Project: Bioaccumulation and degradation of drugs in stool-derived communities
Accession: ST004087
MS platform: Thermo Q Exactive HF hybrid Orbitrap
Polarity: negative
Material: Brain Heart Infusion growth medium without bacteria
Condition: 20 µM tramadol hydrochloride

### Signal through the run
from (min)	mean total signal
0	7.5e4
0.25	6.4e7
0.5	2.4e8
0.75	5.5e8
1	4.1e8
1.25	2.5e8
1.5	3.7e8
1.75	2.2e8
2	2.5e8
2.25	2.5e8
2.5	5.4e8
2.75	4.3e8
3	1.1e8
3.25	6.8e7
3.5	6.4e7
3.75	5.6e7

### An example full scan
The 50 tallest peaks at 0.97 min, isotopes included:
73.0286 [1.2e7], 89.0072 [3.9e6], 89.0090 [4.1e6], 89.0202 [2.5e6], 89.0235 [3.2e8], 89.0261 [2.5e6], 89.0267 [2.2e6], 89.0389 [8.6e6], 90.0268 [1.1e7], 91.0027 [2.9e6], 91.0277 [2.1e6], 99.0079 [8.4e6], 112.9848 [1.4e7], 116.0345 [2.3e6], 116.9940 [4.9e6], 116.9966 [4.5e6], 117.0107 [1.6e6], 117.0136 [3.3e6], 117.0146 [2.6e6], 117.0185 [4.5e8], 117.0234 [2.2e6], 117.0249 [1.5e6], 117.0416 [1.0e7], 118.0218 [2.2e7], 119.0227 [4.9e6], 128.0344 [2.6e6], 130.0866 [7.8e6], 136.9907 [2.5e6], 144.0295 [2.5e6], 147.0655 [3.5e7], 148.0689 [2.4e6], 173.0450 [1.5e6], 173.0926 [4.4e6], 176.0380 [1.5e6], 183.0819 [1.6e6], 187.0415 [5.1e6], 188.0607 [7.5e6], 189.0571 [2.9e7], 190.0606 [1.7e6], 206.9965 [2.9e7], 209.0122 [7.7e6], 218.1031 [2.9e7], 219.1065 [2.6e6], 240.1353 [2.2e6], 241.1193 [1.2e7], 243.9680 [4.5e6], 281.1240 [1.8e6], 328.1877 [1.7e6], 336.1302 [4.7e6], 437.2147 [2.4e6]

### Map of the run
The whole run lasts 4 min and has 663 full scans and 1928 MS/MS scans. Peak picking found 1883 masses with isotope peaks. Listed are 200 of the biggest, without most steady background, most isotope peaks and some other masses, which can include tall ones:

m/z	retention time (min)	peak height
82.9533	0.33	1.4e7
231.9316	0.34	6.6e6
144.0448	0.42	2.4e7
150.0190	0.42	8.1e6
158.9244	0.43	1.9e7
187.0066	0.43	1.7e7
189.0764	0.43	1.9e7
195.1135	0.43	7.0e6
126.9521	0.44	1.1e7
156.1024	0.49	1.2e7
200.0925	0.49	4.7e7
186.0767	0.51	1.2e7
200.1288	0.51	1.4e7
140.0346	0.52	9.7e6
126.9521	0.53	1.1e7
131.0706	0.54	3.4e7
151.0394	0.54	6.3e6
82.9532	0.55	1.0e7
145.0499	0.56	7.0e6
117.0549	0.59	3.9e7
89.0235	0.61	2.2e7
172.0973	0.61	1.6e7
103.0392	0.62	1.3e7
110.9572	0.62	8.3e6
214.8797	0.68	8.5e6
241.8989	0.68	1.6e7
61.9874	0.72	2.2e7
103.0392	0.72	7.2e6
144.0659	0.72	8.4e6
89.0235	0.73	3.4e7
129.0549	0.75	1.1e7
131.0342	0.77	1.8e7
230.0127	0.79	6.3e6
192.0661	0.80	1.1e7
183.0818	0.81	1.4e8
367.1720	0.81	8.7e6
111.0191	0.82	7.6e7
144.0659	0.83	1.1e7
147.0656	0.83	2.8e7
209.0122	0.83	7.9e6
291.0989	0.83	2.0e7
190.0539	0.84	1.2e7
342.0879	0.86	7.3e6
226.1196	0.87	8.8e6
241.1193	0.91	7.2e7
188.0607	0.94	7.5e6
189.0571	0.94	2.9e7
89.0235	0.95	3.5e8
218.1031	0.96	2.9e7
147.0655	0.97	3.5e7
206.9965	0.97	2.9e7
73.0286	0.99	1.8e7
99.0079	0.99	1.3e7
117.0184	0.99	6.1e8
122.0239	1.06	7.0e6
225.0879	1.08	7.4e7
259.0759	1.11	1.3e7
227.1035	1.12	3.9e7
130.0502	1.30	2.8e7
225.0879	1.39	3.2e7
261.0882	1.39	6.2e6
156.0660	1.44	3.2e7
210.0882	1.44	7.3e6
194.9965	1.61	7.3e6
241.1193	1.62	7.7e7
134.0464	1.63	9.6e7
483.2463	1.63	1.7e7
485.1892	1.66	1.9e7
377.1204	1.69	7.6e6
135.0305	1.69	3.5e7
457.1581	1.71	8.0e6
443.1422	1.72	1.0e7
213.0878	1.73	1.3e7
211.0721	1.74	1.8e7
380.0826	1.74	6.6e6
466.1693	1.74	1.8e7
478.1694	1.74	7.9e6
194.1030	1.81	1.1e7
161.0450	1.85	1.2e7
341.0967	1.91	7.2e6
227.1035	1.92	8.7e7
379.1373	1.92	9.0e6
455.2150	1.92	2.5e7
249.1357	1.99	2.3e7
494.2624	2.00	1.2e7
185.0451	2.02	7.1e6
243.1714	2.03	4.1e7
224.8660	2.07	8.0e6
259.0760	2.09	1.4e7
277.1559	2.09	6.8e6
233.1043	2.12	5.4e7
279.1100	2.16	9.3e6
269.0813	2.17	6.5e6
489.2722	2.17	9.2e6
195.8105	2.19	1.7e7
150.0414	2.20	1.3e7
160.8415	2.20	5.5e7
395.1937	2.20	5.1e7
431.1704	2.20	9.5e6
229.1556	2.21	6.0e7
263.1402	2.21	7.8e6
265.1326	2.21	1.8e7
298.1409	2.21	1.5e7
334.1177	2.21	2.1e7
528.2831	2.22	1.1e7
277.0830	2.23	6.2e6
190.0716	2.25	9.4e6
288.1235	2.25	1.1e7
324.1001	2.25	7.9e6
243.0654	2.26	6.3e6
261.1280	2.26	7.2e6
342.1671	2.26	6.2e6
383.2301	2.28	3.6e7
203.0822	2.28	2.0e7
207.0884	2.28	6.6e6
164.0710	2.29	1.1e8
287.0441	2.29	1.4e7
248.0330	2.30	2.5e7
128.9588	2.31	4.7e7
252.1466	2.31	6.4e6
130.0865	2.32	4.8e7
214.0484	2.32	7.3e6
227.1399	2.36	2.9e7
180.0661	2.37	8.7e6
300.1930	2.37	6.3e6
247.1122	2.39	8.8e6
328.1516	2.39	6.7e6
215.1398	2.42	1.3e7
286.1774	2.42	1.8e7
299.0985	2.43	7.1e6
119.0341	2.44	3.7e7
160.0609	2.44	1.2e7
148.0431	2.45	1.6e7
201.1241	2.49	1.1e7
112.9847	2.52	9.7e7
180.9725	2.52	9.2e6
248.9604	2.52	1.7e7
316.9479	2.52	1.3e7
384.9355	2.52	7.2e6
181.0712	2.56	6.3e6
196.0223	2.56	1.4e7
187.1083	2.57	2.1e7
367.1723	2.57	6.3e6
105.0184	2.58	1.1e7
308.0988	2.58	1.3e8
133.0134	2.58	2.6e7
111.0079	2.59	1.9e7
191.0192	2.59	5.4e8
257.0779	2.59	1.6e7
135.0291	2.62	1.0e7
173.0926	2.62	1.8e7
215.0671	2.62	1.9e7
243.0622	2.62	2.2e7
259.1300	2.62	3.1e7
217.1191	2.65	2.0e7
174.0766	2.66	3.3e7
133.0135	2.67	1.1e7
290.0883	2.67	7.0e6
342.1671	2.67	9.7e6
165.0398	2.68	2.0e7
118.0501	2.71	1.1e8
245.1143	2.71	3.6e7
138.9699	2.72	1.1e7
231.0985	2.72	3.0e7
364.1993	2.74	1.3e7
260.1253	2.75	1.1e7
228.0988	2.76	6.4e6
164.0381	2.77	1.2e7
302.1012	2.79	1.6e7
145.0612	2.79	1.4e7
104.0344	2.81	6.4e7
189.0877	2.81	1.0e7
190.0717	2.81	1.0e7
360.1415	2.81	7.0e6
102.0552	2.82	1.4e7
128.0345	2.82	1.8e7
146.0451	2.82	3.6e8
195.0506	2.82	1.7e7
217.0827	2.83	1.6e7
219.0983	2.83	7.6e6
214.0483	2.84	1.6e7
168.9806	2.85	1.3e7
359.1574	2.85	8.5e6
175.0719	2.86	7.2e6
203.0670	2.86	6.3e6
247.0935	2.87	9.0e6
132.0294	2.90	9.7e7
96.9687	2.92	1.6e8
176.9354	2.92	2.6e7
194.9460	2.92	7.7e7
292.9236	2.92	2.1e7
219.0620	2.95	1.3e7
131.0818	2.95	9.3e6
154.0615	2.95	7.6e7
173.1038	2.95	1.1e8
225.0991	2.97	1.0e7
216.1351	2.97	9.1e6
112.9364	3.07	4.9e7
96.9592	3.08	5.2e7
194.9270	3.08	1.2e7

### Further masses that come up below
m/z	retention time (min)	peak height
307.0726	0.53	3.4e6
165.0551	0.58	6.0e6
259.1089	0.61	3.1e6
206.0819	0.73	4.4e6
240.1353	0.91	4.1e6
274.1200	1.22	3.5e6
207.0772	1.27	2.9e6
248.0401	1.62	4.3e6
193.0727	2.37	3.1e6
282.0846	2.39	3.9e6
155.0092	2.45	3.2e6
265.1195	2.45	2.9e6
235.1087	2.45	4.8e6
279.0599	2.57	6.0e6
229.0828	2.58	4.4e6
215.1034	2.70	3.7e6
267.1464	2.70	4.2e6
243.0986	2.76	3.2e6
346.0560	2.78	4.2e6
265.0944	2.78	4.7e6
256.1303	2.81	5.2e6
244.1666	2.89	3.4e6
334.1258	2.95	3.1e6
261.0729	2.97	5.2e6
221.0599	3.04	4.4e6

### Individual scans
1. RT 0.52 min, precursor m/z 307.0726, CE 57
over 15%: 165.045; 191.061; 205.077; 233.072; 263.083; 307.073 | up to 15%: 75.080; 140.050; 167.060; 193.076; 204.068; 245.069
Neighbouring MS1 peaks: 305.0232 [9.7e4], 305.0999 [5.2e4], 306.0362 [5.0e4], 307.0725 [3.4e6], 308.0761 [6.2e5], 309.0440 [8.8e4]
[M-H]- of C17H12N2O4, probably Flazin, O=C(O)c1cc2c([nH]c3ccccc32)c(-c2ccc(CO)o2)n1. Class: Harmala alkaloids.
Ranked candidates for C17H12N2O4 [M-H]-: Flazin, O=C(O)c1cc2c([nH]c3ccccc32)c(-c2ccc(CO)o2)n1 75%; something else 25%
Assigned peaks: 140.050 = C10H6N-; 167.060 = C11H7N2-; 191.061 = C13H7N2-; 193.076 = C13H9N2-; 205.077 = C14H9N2-; 233.072 = C15H9N2O- loss of C2H2O3; 245.069 = C16H9N2O- loss of CH2O3; 263.083 = C16H11N2O2- loss of CO2; 307.073 = precursor

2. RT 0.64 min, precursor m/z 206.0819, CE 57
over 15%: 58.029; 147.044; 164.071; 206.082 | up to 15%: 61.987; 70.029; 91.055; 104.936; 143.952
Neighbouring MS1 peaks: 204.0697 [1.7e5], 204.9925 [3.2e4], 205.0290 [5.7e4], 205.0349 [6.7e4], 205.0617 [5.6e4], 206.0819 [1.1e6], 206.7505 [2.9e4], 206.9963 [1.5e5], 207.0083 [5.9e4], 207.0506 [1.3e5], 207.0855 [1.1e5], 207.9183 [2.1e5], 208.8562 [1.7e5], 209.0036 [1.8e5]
Neutral formula C11H13NO3 ([M-H]-); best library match N-acetylphenylalanine, SMILES c1ccc(CC(NC(C)=O)C(=O)O)cc1. Class: Carboxylic acids and derivatives.
Assigned peaks: 58.029 = C2H4NO-; 70.029 = C3H4NO-; 91.055 = C7H7- (*Cc1ccccc1); 147.044 = C9H7O2- (*C(Cc1ccccc1)C(=O)O); 164.071 = C9H10NO2- loss of C2H2O; 206.082 = precursor

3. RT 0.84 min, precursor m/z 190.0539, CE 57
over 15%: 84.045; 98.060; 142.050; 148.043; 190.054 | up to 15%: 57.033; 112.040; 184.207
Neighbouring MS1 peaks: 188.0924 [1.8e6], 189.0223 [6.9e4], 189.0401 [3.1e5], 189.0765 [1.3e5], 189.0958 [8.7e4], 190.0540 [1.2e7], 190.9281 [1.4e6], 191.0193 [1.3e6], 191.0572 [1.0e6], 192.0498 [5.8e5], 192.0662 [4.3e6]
Neutral formula C7H13NO3S ([M-H]-); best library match N-acetyl-dl-methionine, SMILES CSCCC(N=C(C)O)C(=O)O. Belongs to Organic acids and derivatives / Carboxylic acids and derivatives.
Assigned peaks: 57.033 = C3H5O-; 84.045 = C4H6NO-; 98.060 = C5H8NO- loss of C2H4O2S; 112.040 = C5H6NO2- loss of C2H6OS; 142.050 = C6H8NO3- loss of CH4S; 148.043 = C5H10NO2S- loss of C2H2O; 190.054 = precursor

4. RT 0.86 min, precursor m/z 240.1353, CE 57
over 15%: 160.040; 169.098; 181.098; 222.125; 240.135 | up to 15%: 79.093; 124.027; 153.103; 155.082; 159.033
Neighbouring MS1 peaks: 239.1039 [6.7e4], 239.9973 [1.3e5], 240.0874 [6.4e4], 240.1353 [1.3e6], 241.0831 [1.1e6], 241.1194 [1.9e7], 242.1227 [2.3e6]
Tentatively CC(C)CC1NC(=O)C(CCC(N)=O)NC1=O or a related isomer (C11H19N3O3, [M-H]-). Class: Carboxylic acids and derivatives.
Assigned peaks: 153.103 = C8H13N2O- loss of C3H5NO2; 155.082 = C7H11N2O2- loss of C4H7NO; 169.098 = C8H13N2O2- loss of C3H5NO; 181.098 = C9H13N2O2- loss of C2H5NO; 222.125 = C11H16N3O2- loss of H2O; 240.135 = precursor

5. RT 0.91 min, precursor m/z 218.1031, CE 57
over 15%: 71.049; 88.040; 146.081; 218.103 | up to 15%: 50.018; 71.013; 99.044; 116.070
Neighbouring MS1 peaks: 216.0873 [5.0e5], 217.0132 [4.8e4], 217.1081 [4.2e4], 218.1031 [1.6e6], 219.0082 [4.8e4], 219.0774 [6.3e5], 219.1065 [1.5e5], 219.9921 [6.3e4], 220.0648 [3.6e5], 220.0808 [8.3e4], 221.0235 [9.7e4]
pantothenic acid, C9H17NO5, [M-H]-, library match (level 2). SMILES CC(C)(CO)C(O)C(=O)NCCC(=O)O. Class: Organooxygen compounds.
Assigned peaks: 71.013 = C3H3O2-; 71.049 = C4H7O- (*C(C)(C)CO); 88.040 = C3H6NO2-; 99.044 = C5H7O2-; 116.070 = C5H10NO2-; 146.081 = C6H12NO3- (*NC(=O)C(O)C(C)(C)CO); 218.103 = precursor

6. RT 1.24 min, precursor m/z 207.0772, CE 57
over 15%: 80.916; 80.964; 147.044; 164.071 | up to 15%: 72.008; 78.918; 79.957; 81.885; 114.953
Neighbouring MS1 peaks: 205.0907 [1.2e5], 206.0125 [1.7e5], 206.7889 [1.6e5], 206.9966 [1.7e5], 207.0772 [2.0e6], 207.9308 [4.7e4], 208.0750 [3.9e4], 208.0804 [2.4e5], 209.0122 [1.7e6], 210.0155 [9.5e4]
[M-H]- of C10H12N2O3, probably N-carbamoylphenylalanine, NC(=O)NC(Cc1ccccc1)C(=O)O. Class: Carboxylic acids and derivatives.
Ranked candidates for C10H12N2O3 [M-H]-: N-carbamoylphenylalanine, NC(=O)NC(Cc1ccccc1)C(=O)O 77%; something else 23%
Assigned peaks: 72.008 = C2H2NO2-; 147.044 = C9H7O2- (*C(Cc1ccccc1)C(=O)O); 164.071 = C9H10NO2- loss of HNCO

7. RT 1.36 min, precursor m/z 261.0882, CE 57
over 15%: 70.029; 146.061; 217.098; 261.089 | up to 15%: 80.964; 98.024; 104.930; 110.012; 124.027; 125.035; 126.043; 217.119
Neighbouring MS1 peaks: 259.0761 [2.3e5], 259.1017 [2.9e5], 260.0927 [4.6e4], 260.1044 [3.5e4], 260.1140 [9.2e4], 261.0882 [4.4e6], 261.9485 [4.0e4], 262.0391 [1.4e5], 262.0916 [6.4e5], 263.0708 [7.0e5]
Tentatively O=C(O)CC1NC(=O)C(Cc2ccccc2)NC1=O or a related isomer (C13H14N2O4, [M-H]-). Class: Carboxylic acids and derivatives.
Assigned peaks: 70.029 = C3H4NO-; 98.024 = C4H4NO2-; 125.035 = C5H5N2O2-; 146.061 = C9H8NO-; 217.098 = C12H13N2O2- loss of CO2; 261.089 = precursor

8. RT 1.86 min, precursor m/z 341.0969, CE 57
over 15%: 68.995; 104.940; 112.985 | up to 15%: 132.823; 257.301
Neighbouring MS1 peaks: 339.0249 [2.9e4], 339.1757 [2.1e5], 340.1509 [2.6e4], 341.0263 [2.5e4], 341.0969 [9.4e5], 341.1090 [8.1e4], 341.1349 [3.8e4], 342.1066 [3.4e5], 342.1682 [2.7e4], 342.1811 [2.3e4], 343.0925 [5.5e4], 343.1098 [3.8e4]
[M+CF3COO]- of C10H16N2O4; probably Pyroglutamylvaline, CC(C)C(NC(=O)C1CCC(=O)N1)C(=O)O or a near isomer. Class: Carboxylic acids and derivatives. Another ion of the same compound would help confirm this.
Assigned peaks: 68.995 = CF3-; 112.985 = C2F3O2-

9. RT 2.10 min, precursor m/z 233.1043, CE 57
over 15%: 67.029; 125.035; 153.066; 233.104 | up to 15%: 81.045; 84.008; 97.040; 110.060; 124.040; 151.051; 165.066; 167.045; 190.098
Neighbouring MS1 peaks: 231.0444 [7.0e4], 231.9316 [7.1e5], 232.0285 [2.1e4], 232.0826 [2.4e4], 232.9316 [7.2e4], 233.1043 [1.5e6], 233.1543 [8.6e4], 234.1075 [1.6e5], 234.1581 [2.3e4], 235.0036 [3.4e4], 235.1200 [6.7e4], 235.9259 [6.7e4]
Level 3: C11H14N4O2 | [M-H]- | Cyclo(his-pro) or isomer | O=C1NC(Cc2cnc[nH]2)C(=O)N2CCCC12. Compound class: Carboxylic acids and derivatives.
Assigned peaks: 67.029 = C3H3N2-; 81.045 = C4H5N2-; 84.008 = C3H2NO2-; 97.040 = C4H5N2O-; 124.040 = C6H6NO2-; 125.035 = C5H5N2O2-; 151.051 = C7H7N2O2- loss of C4H6N2; 153.066 = C7H9N2O2- loss of C4H4N2; 165.066 = C8H9N2O2- loss of C3H4N2; 190.098 = C10H12N3O- loss of HNCO; 233.104 = precursor

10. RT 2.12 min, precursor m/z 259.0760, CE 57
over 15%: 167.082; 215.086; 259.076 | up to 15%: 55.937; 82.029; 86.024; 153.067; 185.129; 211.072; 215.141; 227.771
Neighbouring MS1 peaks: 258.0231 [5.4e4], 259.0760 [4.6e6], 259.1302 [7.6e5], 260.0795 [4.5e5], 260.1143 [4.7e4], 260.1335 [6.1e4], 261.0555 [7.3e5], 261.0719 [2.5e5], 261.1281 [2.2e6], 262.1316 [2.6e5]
[M-H]- of C10H16N2O4S; probably PyroGlu-Met, CSCCC(NC(=O)C1CCC(=O)N1)C(=O)O or a near isomer. Class: Carboxylic acids and derivatives.
Assigned peaks: 82.029 = C4H4NO-; 86.024 = C3H4NO2-; 153.067 = C7H9N2O2-; 167.082 = C8H11N2O2- loss of C2H4O2S; 211.072 = C9H11N2O4- loss of CH4S; 215.086 = C9H15N2O2S- loss of CO2; 259.076 = precursor

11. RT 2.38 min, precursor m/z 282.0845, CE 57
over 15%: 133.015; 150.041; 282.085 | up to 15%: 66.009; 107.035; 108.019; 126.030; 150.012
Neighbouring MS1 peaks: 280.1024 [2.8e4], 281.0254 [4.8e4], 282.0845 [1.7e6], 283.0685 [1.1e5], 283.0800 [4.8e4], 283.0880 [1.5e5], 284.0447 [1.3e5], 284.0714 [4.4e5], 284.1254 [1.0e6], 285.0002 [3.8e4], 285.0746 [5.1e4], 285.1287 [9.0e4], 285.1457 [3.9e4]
[M-H]- of Guanosine (C10H13N5O5); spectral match. Nc1nc(=O)c2ncn(C3OC(CO)C(O)C3O)c2[nH]1. Belongs to Nucleosides, nucleotides, and analogues / Purine nucleosides.
Assigned peaks: 108.019 = C4H2N3O-; 126.030 = C4H4N3O2-; 150.041 = C5H4N5O- (*n1cnc2c(=O)nc(N)[nH]c21); 282.085 = precursor

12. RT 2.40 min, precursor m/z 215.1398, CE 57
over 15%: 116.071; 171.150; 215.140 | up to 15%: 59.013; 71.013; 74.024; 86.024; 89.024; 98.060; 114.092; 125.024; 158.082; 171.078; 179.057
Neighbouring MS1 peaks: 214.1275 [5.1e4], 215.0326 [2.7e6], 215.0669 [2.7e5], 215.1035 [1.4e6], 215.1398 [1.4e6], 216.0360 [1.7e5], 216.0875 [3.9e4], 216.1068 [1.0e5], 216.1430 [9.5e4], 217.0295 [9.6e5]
Tentatively Valylvaline, CC(C)C(N)C(=O)NC(C(=O)O)C(C)C or a related isomer (C10H20N2O3, [M-H]-). Class: Carboxylic acids and derivatives. The spectrum may be mixed.
Assigned peaks: 59.013 = C2H3O2-; 71.013 = C3H3O2-; 74.024 = C2H4NO2-; 86.024 = C3H4NO2-; 89.024 = C3H5O3-; 98.060 = C5H8NO-; 114.092 = C6H12NO-; 116.071 = C5H10NO2- loss of C5H9NO; 158.082 = C7H12NO3- loss of C3H7N; 171.078 = C7H11N2O3- loss of C3H8; 171.150 = C9H19N2O- loss of CO2; 215.140 = precursor

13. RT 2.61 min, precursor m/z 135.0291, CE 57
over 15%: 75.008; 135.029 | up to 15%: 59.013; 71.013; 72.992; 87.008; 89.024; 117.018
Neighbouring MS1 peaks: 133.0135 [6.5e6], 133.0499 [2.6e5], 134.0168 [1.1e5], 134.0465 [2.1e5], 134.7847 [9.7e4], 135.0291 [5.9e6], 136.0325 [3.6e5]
Neutral formula C4H8O5 ([M-H]-); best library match Threonic acid, SMILES O=C(O)C(O)C(O)CO. Belongs to Organic oxygen compounds > Organooxygen compounds.
Assigned peaks: 59.013 = C2H3O2- acetate or sugar cross-ring ion; 71.013 = C3H3O2- loss of CH2O2 + H2O; 72.992 = C2HO3- loss of C2H6O2; 75.008 = C2H3O3- loss of C2H4O2; 87.008 = C3H3O3- loss of CH4O2; 89.024 = C3H5O3- loss of CH2O2; 117.018 = C4H5O4- loss of H2O; 135.029 = precursor

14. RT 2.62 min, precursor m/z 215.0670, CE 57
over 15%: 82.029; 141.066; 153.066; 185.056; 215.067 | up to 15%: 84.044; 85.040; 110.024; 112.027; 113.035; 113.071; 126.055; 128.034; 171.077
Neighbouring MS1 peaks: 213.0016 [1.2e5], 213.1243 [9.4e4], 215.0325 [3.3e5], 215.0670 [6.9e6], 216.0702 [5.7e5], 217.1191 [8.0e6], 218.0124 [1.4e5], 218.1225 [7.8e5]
[M-H]- of C8H12N2O5; probably O=C1CCC(C(=O)NC(CO)C(=O)O)N1 or a near isomer. Class: Carboxylic acids and derivatives.
Assigned peaks: 82.029 = C4H4NO-; 84.044 = C4H6NO-; 85.040 = C3H5N2O-; 128.034 = C5H6NO3- loss of C3H5NO2; 141.066 = C6H9N2O2- loss of C2H2O3; 153.066 = C7H9N2O2- loss of CH2O3; 171.077 = C7H11N2O3- loss of CO2; 185.056 = C7H9N2O4- loss of CH2O; 215.067 = precursor

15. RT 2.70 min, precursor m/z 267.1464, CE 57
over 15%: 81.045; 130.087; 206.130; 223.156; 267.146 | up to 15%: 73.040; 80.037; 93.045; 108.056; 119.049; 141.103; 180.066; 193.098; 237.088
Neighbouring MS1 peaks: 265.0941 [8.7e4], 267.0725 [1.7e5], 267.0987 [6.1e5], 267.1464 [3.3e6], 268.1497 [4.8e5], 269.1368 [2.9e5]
Tentatively Histidinyl-Leucine, CC(C)CC(NC(=O)C(N)Cc1c[nH]cn1)C(=O)O or a related isomer (C12H20N4O3, [M-H]-). Class: Carboxylic acids and derivatives.
Ranked candidates for C12H20N4O3 [M-H]-: Histidinyl-Leucine, CC(C)CC(NC(=O)C(N)Cc1c[nH]cn1)C(=O)O 26%; Histidinyl-Isoleucine, CCC(C)C(NC(=O)C(N)Cc1c[nH]cn1)C(=O)O 16%; something else 58%
Assigned peaks: 73.040 = C2H5N2O-; 81.045 = C4H5N2-; 93.045 = C5H5N2-; 108.056 = C5H6N3-; 119.049 = C8H7O-; 130.087 = C6H12NO2-; 141.103 = C7H13N2O-; 180.066 = C9H10NO3- loss of C3H9N3; 193.098 = C10H13N2O2- loss of C2H6N2O; 206.130 = C11H16N3O- loss of CH3NO2; 223.156 = C11H19N4O- loss of CO2; 267.146 = precursor

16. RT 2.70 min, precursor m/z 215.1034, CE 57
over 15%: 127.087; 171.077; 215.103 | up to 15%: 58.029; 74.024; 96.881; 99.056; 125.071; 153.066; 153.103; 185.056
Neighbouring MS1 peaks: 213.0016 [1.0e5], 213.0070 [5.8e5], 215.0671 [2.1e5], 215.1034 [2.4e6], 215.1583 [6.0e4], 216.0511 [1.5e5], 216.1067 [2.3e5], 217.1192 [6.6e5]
[M-H]- of C9H16N2O4; probably prolylthreonine, CC(O)C(NC(=O)C1CCCN1)C(=O)O or a near isomer. Class: Carboxylic acids and derivatives.
Assigned peaks: 74.024 = C2H4NO2-; 125.071 = C6H9N2O- loss of C3H6O3; 127.087 = C6H11N2O- loss of C3H4O3; 153.066 = C7H9N2O2- loss of C2H6O2; 171.077 = C7H11N2O3- loss of C2H4O; 185.056 = C7H9N2O4- loss of C2H6; 215.103 = precursor

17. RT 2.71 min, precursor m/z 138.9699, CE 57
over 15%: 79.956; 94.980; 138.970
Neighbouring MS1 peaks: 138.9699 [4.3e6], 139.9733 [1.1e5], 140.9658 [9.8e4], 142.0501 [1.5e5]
[M-H]- of C2H4O5S, probably Sulfoacetic acid, O=C(O)CS(=O)(=O)O. Class: Organic sulfonic acids and derivatives.
Ranked candidates for C2H4O5S [M-H]-: Sulfoacetic acid, O=C(O)CS(=O)(=O)O 80%; something else 20%
Assigned peaks: 94.980 = CH3O3S- loss of CO2; 138.970 = precursor

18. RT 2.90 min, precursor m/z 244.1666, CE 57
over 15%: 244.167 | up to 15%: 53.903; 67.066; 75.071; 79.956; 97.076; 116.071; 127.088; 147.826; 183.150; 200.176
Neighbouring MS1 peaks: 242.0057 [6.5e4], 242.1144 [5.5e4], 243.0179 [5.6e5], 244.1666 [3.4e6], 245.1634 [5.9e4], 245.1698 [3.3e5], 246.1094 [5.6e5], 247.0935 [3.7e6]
Tentatively Lysylvaline, CC(C)C(NC(=O)C(N)CCCCN)C(=O)O or a related isomer (C11H23N3O3, [M-H]-). Class: Carboxylic acids and derivatives.
Assigned peaks: 97.076 = C5H9N2-; 116.071 = C5H10NO2-; 127.088 = C6H11N2O-; 183.150 = C10H19N2O- loss of CH3NO2; 200.176 = C10H22N3O- loss of CO2; 244.167 = precursor

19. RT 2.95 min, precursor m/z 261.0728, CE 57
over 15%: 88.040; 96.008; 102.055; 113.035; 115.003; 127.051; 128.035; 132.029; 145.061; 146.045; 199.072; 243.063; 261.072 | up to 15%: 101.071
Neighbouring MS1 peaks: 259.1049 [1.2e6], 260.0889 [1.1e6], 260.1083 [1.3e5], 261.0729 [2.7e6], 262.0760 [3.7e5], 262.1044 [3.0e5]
Formula C9H14N2O7, ion [M-H]-. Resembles Asp-Glu (NC(CC(=O)O)C(=O)NC(CCC(=O)O)C(=O)O) but not peak for peak; possibly an isomer. (Organic acids and derivatives / Carboxylic acids and derivatives).
Assigned peaks: 96.008 = C4H2NO2-; 102.055 = C4H8NO2-; 113.035 = C4H5N2O2-; 128.035 = C5H6NO3-; 146.045 = C5H8NO4-; 199.072 = C8H11N2O4- loss of CH2O3; 243.063 = C9H11N2O6- loss of H2O; 261.072 = precursor

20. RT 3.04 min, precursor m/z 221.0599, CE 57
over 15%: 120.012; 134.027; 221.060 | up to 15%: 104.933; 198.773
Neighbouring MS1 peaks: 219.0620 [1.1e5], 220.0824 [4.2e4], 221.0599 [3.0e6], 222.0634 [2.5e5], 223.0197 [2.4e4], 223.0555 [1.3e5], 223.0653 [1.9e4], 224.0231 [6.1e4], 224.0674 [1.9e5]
[M-H]- of C7H14N2O4S; best candidate, uncertain: Cystathionine, NC(CCSCC(N)C(=O)O)C(=O)O. Class: Carboxylic acids and derivatives.
Ranked candidates for C7H14N2O4S [M-H]-: Cystathionine, NC(CCSCC(N)C(=O)O)C(=O)O 53%; CC(SCC(N)C(=O)O)C(N)C(=O)O 4%; something else 43%
Assigned peaks: 120.012 = C3H6NO2S-; 134.027 = C4H8NO2S- loss of C3H5NO2; 221.060 = precursor

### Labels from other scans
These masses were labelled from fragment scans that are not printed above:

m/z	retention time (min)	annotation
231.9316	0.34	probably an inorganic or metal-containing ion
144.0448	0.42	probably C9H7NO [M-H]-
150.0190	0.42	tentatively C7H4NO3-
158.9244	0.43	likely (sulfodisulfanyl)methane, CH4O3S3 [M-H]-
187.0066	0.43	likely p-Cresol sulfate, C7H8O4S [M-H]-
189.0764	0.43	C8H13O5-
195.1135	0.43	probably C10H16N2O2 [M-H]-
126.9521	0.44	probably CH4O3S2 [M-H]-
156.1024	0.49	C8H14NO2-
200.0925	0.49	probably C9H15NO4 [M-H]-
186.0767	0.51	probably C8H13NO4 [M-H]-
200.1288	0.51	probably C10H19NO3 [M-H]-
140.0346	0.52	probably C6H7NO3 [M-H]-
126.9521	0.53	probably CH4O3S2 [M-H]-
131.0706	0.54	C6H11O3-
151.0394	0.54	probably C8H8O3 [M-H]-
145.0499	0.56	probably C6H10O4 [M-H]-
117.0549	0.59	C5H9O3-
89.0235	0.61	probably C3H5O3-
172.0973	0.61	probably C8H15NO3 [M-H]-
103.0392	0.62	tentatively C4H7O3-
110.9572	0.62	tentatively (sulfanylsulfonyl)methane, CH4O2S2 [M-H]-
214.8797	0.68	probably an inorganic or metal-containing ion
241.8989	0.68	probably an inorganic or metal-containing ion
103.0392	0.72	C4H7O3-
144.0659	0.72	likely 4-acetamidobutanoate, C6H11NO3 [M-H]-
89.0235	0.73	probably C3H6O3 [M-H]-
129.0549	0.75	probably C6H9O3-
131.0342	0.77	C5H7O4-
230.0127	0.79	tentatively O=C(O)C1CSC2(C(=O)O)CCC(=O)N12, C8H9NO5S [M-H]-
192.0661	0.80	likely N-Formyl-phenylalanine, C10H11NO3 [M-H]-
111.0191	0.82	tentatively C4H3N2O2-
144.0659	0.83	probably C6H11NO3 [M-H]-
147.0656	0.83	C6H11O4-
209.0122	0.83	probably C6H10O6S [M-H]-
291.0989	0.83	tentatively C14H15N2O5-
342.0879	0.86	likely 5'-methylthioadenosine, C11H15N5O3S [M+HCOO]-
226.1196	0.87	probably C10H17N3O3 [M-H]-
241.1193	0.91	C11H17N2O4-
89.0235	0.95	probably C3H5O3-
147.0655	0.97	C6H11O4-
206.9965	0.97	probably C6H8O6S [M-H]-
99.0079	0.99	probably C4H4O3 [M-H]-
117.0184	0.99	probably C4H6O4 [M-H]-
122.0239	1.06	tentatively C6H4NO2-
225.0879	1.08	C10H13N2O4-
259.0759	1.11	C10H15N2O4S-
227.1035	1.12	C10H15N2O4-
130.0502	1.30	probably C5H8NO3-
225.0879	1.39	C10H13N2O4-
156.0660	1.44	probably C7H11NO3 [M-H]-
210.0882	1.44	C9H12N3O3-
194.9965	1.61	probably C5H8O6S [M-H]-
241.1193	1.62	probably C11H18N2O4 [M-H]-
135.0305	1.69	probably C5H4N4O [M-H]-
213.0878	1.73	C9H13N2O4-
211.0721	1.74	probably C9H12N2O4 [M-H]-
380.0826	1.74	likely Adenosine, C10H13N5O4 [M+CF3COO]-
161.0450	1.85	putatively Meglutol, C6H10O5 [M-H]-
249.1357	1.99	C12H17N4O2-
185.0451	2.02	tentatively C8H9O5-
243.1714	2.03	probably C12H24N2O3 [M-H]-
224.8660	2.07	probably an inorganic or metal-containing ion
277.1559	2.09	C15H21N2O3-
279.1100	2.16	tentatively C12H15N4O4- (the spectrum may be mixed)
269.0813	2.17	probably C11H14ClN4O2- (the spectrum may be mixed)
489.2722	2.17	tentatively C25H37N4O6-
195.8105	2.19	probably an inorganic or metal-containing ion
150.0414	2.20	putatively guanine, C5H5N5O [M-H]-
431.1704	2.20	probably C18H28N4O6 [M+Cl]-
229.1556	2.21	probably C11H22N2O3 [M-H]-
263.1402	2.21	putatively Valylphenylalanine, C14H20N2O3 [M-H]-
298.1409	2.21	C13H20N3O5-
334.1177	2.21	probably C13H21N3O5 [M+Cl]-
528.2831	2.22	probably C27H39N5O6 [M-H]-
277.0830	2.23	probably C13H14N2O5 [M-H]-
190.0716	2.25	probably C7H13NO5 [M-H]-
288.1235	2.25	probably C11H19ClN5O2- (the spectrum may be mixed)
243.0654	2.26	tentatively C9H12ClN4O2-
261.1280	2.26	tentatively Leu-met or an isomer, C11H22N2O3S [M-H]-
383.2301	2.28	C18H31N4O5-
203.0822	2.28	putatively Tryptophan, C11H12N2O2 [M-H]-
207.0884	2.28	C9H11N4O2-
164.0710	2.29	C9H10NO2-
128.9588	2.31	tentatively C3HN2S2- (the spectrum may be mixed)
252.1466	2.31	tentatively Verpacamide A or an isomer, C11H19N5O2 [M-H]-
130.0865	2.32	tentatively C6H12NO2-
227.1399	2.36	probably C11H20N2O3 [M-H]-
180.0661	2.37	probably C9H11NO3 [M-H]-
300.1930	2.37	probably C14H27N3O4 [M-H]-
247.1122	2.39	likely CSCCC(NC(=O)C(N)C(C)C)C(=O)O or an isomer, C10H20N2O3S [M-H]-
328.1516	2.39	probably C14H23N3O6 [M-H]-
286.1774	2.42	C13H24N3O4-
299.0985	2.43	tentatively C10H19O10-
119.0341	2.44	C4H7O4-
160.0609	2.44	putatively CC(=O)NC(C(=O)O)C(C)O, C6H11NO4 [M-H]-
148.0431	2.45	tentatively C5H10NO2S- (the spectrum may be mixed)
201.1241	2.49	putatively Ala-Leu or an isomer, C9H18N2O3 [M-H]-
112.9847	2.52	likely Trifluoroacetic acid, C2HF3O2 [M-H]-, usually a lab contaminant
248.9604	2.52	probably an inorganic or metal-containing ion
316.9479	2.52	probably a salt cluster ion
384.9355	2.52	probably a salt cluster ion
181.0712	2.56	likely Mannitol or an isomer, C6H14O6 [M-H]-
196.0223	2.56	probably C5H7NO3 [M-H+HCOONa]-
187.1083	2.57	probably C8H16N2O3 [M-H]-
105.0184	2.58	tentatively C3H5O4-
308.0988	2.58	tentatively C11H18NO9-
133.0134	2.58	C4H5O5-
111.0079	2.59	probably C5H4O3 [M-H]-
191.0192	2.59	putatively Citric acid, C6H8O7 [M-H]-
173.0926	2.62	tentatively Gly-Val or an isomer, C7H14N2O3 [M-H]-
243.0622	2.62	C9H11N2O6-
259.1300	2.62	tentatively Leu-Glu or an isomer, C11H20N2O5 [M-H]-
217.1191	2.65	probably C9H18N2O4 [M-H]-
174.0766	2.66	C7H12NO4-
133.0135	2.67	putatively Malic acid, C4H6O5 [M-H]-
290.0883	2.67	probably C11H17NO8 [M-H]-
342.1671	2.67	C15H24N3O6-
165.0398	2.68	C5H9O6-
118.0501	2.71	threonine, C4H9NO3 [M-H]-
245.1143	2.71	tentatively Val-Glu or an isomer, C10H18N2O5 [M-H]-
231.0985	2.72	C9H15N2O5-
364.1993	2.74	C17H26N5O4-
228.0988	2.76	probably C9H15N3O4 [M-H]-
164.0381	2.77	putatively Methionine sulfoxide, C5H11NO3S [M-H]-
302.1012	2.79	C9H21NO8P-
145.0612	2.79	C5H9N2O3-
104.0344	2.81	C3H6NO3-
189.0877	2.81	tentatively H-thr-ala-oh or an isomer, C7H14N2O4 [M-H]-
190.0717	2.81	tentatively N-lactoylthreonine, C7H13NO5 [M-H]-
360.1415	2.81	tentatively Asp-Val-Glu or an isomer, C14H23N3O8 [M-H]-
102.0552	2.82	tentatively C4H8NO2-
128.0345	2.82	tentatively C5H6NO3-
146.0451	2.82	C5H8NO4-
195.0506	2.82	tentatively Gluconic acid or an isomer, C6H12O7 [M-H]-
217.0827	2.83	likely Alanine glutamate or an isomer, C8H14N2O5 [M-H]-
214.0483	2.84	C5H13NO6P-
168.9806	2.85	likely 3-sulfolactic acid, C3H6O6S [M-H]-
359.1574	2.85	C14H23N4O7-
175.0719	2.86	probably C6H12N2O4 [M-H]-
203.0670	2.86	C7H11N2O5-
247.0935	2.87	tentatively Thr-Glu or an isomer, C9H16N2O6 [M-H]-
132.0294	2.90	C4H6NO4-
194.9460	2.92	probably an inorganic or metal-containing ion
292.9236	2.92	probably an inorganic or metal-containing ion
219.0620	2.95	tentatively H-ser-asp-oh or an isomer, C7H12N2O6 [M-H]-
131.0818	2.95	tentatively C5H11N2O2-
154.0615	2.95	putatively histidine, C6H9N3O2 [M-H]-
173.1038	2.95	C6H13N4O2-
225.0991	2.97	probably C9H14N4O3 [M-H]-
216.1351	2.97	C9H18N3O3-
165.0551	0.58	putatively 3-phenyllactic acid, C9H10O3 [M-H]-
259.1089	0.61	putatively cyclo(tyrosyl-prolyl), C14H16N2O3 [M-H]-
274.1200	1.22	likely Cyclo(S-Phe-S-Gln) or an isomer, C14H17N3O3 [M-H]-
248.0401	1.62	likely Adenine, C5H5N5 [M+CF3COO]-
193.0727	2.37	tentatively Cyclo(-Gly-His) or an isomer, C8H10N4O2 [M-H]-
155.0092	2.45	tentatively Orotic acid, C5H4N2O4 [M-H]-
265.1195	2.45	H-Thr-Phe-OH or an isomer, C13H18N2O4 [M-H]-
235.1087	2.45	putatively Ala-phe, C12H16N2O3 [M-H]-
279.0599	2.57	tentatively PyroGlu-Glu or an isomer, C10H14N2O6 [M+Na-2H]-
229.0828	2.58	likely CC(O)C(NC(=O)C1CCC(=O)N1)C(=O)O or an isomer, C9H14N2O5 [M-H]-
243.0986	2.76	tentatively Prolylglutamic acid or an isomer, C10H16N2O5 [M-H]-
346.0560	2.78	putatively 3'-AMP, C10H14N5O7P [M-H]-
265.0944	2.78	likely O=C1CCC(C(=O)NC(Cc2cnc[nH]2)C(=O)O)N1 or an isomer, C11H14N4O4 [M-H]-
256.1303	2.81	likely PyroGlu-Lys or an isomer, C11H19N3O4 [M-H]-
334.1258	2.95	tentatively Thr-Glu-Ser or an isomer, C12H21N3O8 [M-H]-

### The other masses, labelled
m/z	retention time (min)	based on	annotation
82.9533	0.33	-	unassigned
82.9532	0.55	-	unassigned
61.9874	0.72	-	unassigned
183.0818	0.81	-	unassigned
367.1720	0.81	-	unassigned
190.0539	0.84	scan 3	putatively N-acetyl-dl-methionine, C7H13NO3S [M-H]-
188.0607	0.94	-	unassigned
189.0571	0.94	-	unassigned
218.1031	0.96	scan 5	putatively pantothenic acid, C9H17NO5 [M-H]-
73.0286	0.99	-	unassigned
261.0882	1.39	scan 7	tentatively O=C(O)CC1NC(=O)C(Cc2ccccc2)NC1=O or an isomer, C13H14N2O4 [M-H]-
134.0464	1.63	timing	probably [M-H]- of the molecule that gives 248.0401 (likely Adenine)
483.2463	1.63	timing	probably [2M-H]- of the molecule that gives 241.1193 (C11H18N2O4)
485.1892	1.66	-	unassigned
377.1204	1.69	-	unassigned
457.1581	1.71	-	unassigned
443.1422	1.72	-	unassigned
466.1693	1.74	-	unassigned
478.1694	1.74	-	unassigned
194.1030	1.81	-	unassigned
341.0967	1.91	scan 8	likely Pyroglutamylvaline or an isomer, C10H16N2O4 [M+CF3COO]-
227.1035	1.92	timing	probably [M-H]- of the molecule that gives 341.0967 (likely Pyroglutamylvaline or an isomer)
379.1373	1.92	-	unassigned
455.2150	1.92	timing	probably [2M-H]- of the molecule that gives 341.0967 (likely Pyroglutamylvaline or an isomer)
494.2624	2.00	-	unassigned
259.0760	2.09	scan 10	likely PyroGlu-Met or an isomer, C10H16N2O4S [M-H]-
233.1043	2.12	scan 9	tentatively Cyclo(his-pro) or an isomer, C11H14N4O2 [M-H]-
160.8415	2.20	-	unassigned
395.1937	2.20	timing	probably [M-H]- of the molecule that gives 431.1704 (C18H28N4O6)
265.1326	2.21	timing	probably [M+Cl]- of the molecule that gives 229.1556 (C11H22N2O3)
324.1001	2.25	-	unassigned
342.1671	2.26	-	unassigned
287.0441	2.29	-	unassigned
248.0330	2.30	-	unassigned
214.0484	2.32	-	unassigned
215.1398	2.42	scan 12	tentatively Valylvaline or an isomer, C10H20N2O3 [M-H]- (the spectrum may be mixed)
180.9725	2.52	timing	probably [M-H+HCOONa]- of the molecule that gives 112.9847 (likely Trifluoroacetic acid), usually a lab contaminant
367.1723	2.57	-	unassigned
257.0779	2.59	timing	probably [M-H]- of the molecule that gives 279.0599 (tentatively PyroGlu-Glu or an isomer)
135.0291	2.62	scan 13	putatively Threonic acid, C4H8O5 [M-H]-
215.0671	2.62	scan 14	likely O=C1CCC(C(=O)NC(CO)C(=O)O)N1 or an isomer, C8H12N2O5 [M-H]-
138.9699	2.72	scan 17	likely Sulfoacetic acid, C2H4O5S [M-H]-
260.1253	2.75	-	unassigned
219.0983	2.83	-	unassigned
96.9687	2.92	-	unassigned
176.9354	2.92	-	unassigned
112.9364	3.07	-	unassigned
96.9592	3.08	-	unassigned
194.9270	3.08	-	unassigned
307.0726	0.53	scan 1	likely Flazin, C17H12N2O4 [M-H]-
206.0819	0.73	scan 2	putatively N-acetylphenylalanine, C11H13NO3 [M-H]-
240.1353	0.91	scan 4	tentatively CC(C)CC1NC(=O)C(CCC(N)=O)NC1=O or an isomer, C11H19N3O3 [M-H]-
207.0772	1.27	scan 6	likely N-carbamoylphenylalanine, C10H12N2O3 [M-H]-
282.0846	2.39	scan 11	putatively Guanosine, C10H13N5O5 [M-H]-
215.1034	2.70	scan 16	likely prolylthreonine or an isomer, C9H16N2O4 [M-H]-
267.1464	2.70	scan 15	tentatively Histidinyl-Leucine or an isomer, C12H20N4O3 [M-H]-
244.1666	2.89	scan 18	tentatively Lysylvaline or an isomer, C11H23N3O3 [M-H]-
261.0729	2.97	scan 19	tentatively Asp-Glu or an isomer, C9H14N2O7 [M-H]-
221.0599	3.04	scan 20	tentatively Cystathionine, C7H14N2O4S [M-H]-

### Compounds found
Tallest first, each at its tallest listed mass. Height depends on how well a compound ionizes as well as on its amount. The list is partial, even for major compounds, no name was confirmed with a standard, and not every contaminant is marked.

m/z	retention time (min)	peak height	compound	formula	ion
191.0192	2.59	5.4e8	putatively Citric acid	C6H8O7	[M-H]-
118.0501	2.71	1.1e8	threonine	C4H9NO3	[M-H]-
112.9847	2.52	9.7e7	likely Trifluoroacetic acid, usually a lab contaminant	C2HF3O2	[M-H]-
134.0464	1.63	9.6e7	likely Adenine	C5H5N5	probably [M-H]-
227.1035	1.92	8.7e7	likely Pyroglutamylvaline or an isomer	C10H16N2O4	probably [M-H]-
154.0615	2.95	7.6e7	putatively histidine	C6H9N3O2	[M-H]-
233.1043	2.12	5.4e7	tentatively Cyclo(his-pro) or an isomer	C11H14N4O2	[M-H]-
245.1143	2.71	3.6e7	tentatively Val-Glu or an isomer	C10H18N2O5	[M-H]-
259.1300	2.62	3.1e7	tentatively Leu-Glu or an isomer	C11H20N2O5	[M-H]-
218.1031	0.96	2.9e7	putatively pantothenic acid	C9H17NO5	[M-H]-
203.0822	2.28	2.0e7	putatively Tryptophan	C11H12N2O2	[M-H]-
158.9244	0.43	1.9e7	likely (sulfodisulfanyl)methane	CH4O3S3	[M-H]-
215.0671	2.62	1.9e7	likely O=C1CCC(C(=O)NC(CO)C(=O)O)N1 or an isomer	C8H12N2O5	[M-H]-
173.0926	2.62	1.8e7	tentatively Gly-Val or an isomer	C7H14N2O3	[M-H]-
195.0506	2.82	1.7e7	tentatively Gluconic acid or an isomer	C6H12O7	[M-H]-
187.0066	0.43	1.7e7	likely p-Cresol sulfate	C7H8O4S	[M-H]-
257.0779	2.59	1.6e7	tentatively PyroGlu-Glu or an isomer	C10H14N2O6	probably [M-H]-
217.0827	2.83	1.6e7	likely Alanine glutamate or an isomer	C8H14N2O5	[M-H]-
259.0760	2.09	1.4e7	likely PyroGlu-Met or an isomer	C10H16N2O4S	[M-H]-
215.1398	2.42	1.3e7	tentatively Valylvaline or an isomer (the spectrum may be mixed)	C10H20N2O3	[M-H]-
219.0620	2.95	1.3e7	tentatively H-ser-asp-oh or an isomer	C7H12N2O6	[M-H]-
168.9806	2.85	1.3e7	likely 3-sulfolactic acid	C3H6O6S	[M-H]-
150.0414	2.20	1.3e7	putatively guanine	C5H5N5O	[M-H]-
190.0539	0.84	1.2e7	putatively N-acetyl-dl-methionine	C7H13NO3S	[M-H]-
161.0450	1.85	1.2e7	putatively Meglutol	C6H10O5	[M-H]-
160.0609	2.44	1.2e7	putatively CC(=O)NC(C(=O)O)C(C)O	C6H11NO4	[M-H]-
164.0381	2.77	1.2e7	putatively Methionine sulfoxide	C5H11NO3S	[M-H]-
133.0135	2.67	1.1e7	putatively Malic acid	C4H6O5	[M-H]-
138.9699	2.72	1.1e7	likely Sulfoacetic acid	C2H4O5S	[M-H]-
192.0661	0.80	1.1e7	likely N-Formyl-phenylalanine	C10H11NO3	[M-H]-
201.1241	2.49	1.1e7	putatively Ala-Leu or an isomer	C9H18N2O3	[M-H]-
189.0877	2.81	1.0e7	tentatively H-thr-ala-oh or an isomer	C7H14N2O4	[M-H]-
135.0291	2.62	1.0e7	putatively Threonic acid	C4H8O5	[M-H]-
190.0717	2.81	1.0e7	tentatively N-lactoylthreonine	C7H13NO5	[M-H]-
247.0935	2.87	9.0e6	tentatively Thr-Glu or an isomer	C9H16N2O6	[M-H]-
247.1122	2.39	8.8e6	likely CSCCC(NC(=O)C(N)C(C)C)C(=O)O or an isomer	C10H20N2O3S	[M-H]-
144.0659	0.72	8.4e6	likely 4-acetamidobutanoate	C6H11NO3	[M-H]-
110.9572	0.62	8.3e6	tentatively (sulfanylsulfonyl)methane	CH4O2S2	[M-H]-
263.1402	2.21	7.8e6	putatively Valylphenylalanine	C14H20N2O3	[M-H]-
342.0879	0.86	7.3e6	likely 5'-methylthioadenosine	C11H15N5O3S	[M+HCOO]-
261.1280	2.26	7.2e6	tentatively Leu-met or an isomer	C11H22N2O3S	[M-H]-
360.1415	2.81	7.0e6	tentatively Asp-Val-Glu or an isomer	C14H23N3O8	[M-H]-
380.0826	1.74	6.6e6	likely Adenosine	C10H13N5O4	[M+CF3COO]-
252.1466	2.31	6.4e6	tentatively Verpacamide A or an isomer	C11H19N5O2	[M-H]-
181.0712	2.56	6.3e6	likely Mannitol or an isomer	C6H14O6	[M-H]-
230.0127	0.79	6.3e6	tentatively O=C(O)C1CSC2(C(=O)O)CCC(=O)N12	C8H9NO5S	[M-H]-
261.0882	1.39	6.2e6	tentatively O=C(O)CC1NC(=O)C(Cc2ccccc2)NC1=O or an isomer	C13H14N2O4	[M-H]-
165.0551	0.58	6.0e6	putatively 3-phenyllactic acid	C9H10O3	[M-H]-
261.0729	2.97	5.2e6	tentatively Asp-Glu or an isomer	C9H14N2O7	[M-H]-
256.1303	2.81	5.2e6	likely PyroGlu-Lys or an isomer	C11H19N3O4	[M-H]-
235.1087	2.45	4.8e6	putatively Ala-phe	C12H16N2O3	[M-H]-
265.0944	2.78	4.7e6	likely O=C1CCC(C(=O)NC(Cc2cnc[nH]2)C(=O)O)N1 or an isomer	C11H14N4O4	[M-H]-
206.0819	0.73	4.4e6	putatively N-acetylphenylalanine	C11H13NO3	[M-H]-
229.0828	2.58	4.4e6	likely CC(O)C(NC(=O)C1CCC(=O)N1)C(=O)O or an isomer	C9H14N2O5	[M-H]-
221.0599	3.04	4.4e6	tentatively Cystathionine	C7H14N2O4S	[M-H]-
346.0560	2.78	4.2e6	putatively 3'-AMP	C10H14N5O7P	[M-H]-
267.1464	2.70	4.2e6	tentatively Histidinyl-Leucine or an isomer	C12H20N4O3	[M-H]-
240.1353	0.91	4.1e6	tentatively CC(C)CC1NC(=O)C(CCC(N)=O)NC1=O or an isomer	C11H19N3O3	[M-H]-
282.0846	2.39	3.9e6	putatively Guanosine	C10H13N5O5	[M-H]-
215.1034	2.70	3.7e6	likely prolylthreonine or an isomer	C9H16N2O4	[M-H]-
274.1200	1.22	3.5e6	likely Cyclo(S-Phe-S-Gln) or an isomer	C14H17N3O3	[M-H]-
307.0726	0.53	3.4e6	likely Flazin	C17H12N2O4	[M-H]-
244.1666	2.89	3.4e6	tentatively Lysylvaline or an isomer	C11H23N3O3	[M-H]-
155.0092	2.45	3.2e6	tentatively Orotic acid	C5H4N2O4	[M-H]-
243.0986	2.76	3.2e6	tentatively Prolylglutamic acid or an isomer	C10H16N2O5	[M-H]-
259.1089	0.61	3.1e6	putatively cyclo(tyrosyl-prolyl)	C14H16N2O3	[M-H]-
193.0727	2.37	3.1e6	tentatively Cyclo(-Gly-His) or an isomer	C8H10N4O2	[M-H]-
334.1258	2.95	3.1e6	tentatively Thr-Glu-Ser or an isomer	C12H21N3O8	[M-H]-
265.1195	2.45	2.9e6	H-Thr-Phe-OH or an isomer	C13H18N2O4	[M-H]-
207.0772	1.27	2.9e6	likely N-carbamoylphenylalanine	C10H12N2O3	[M-H]-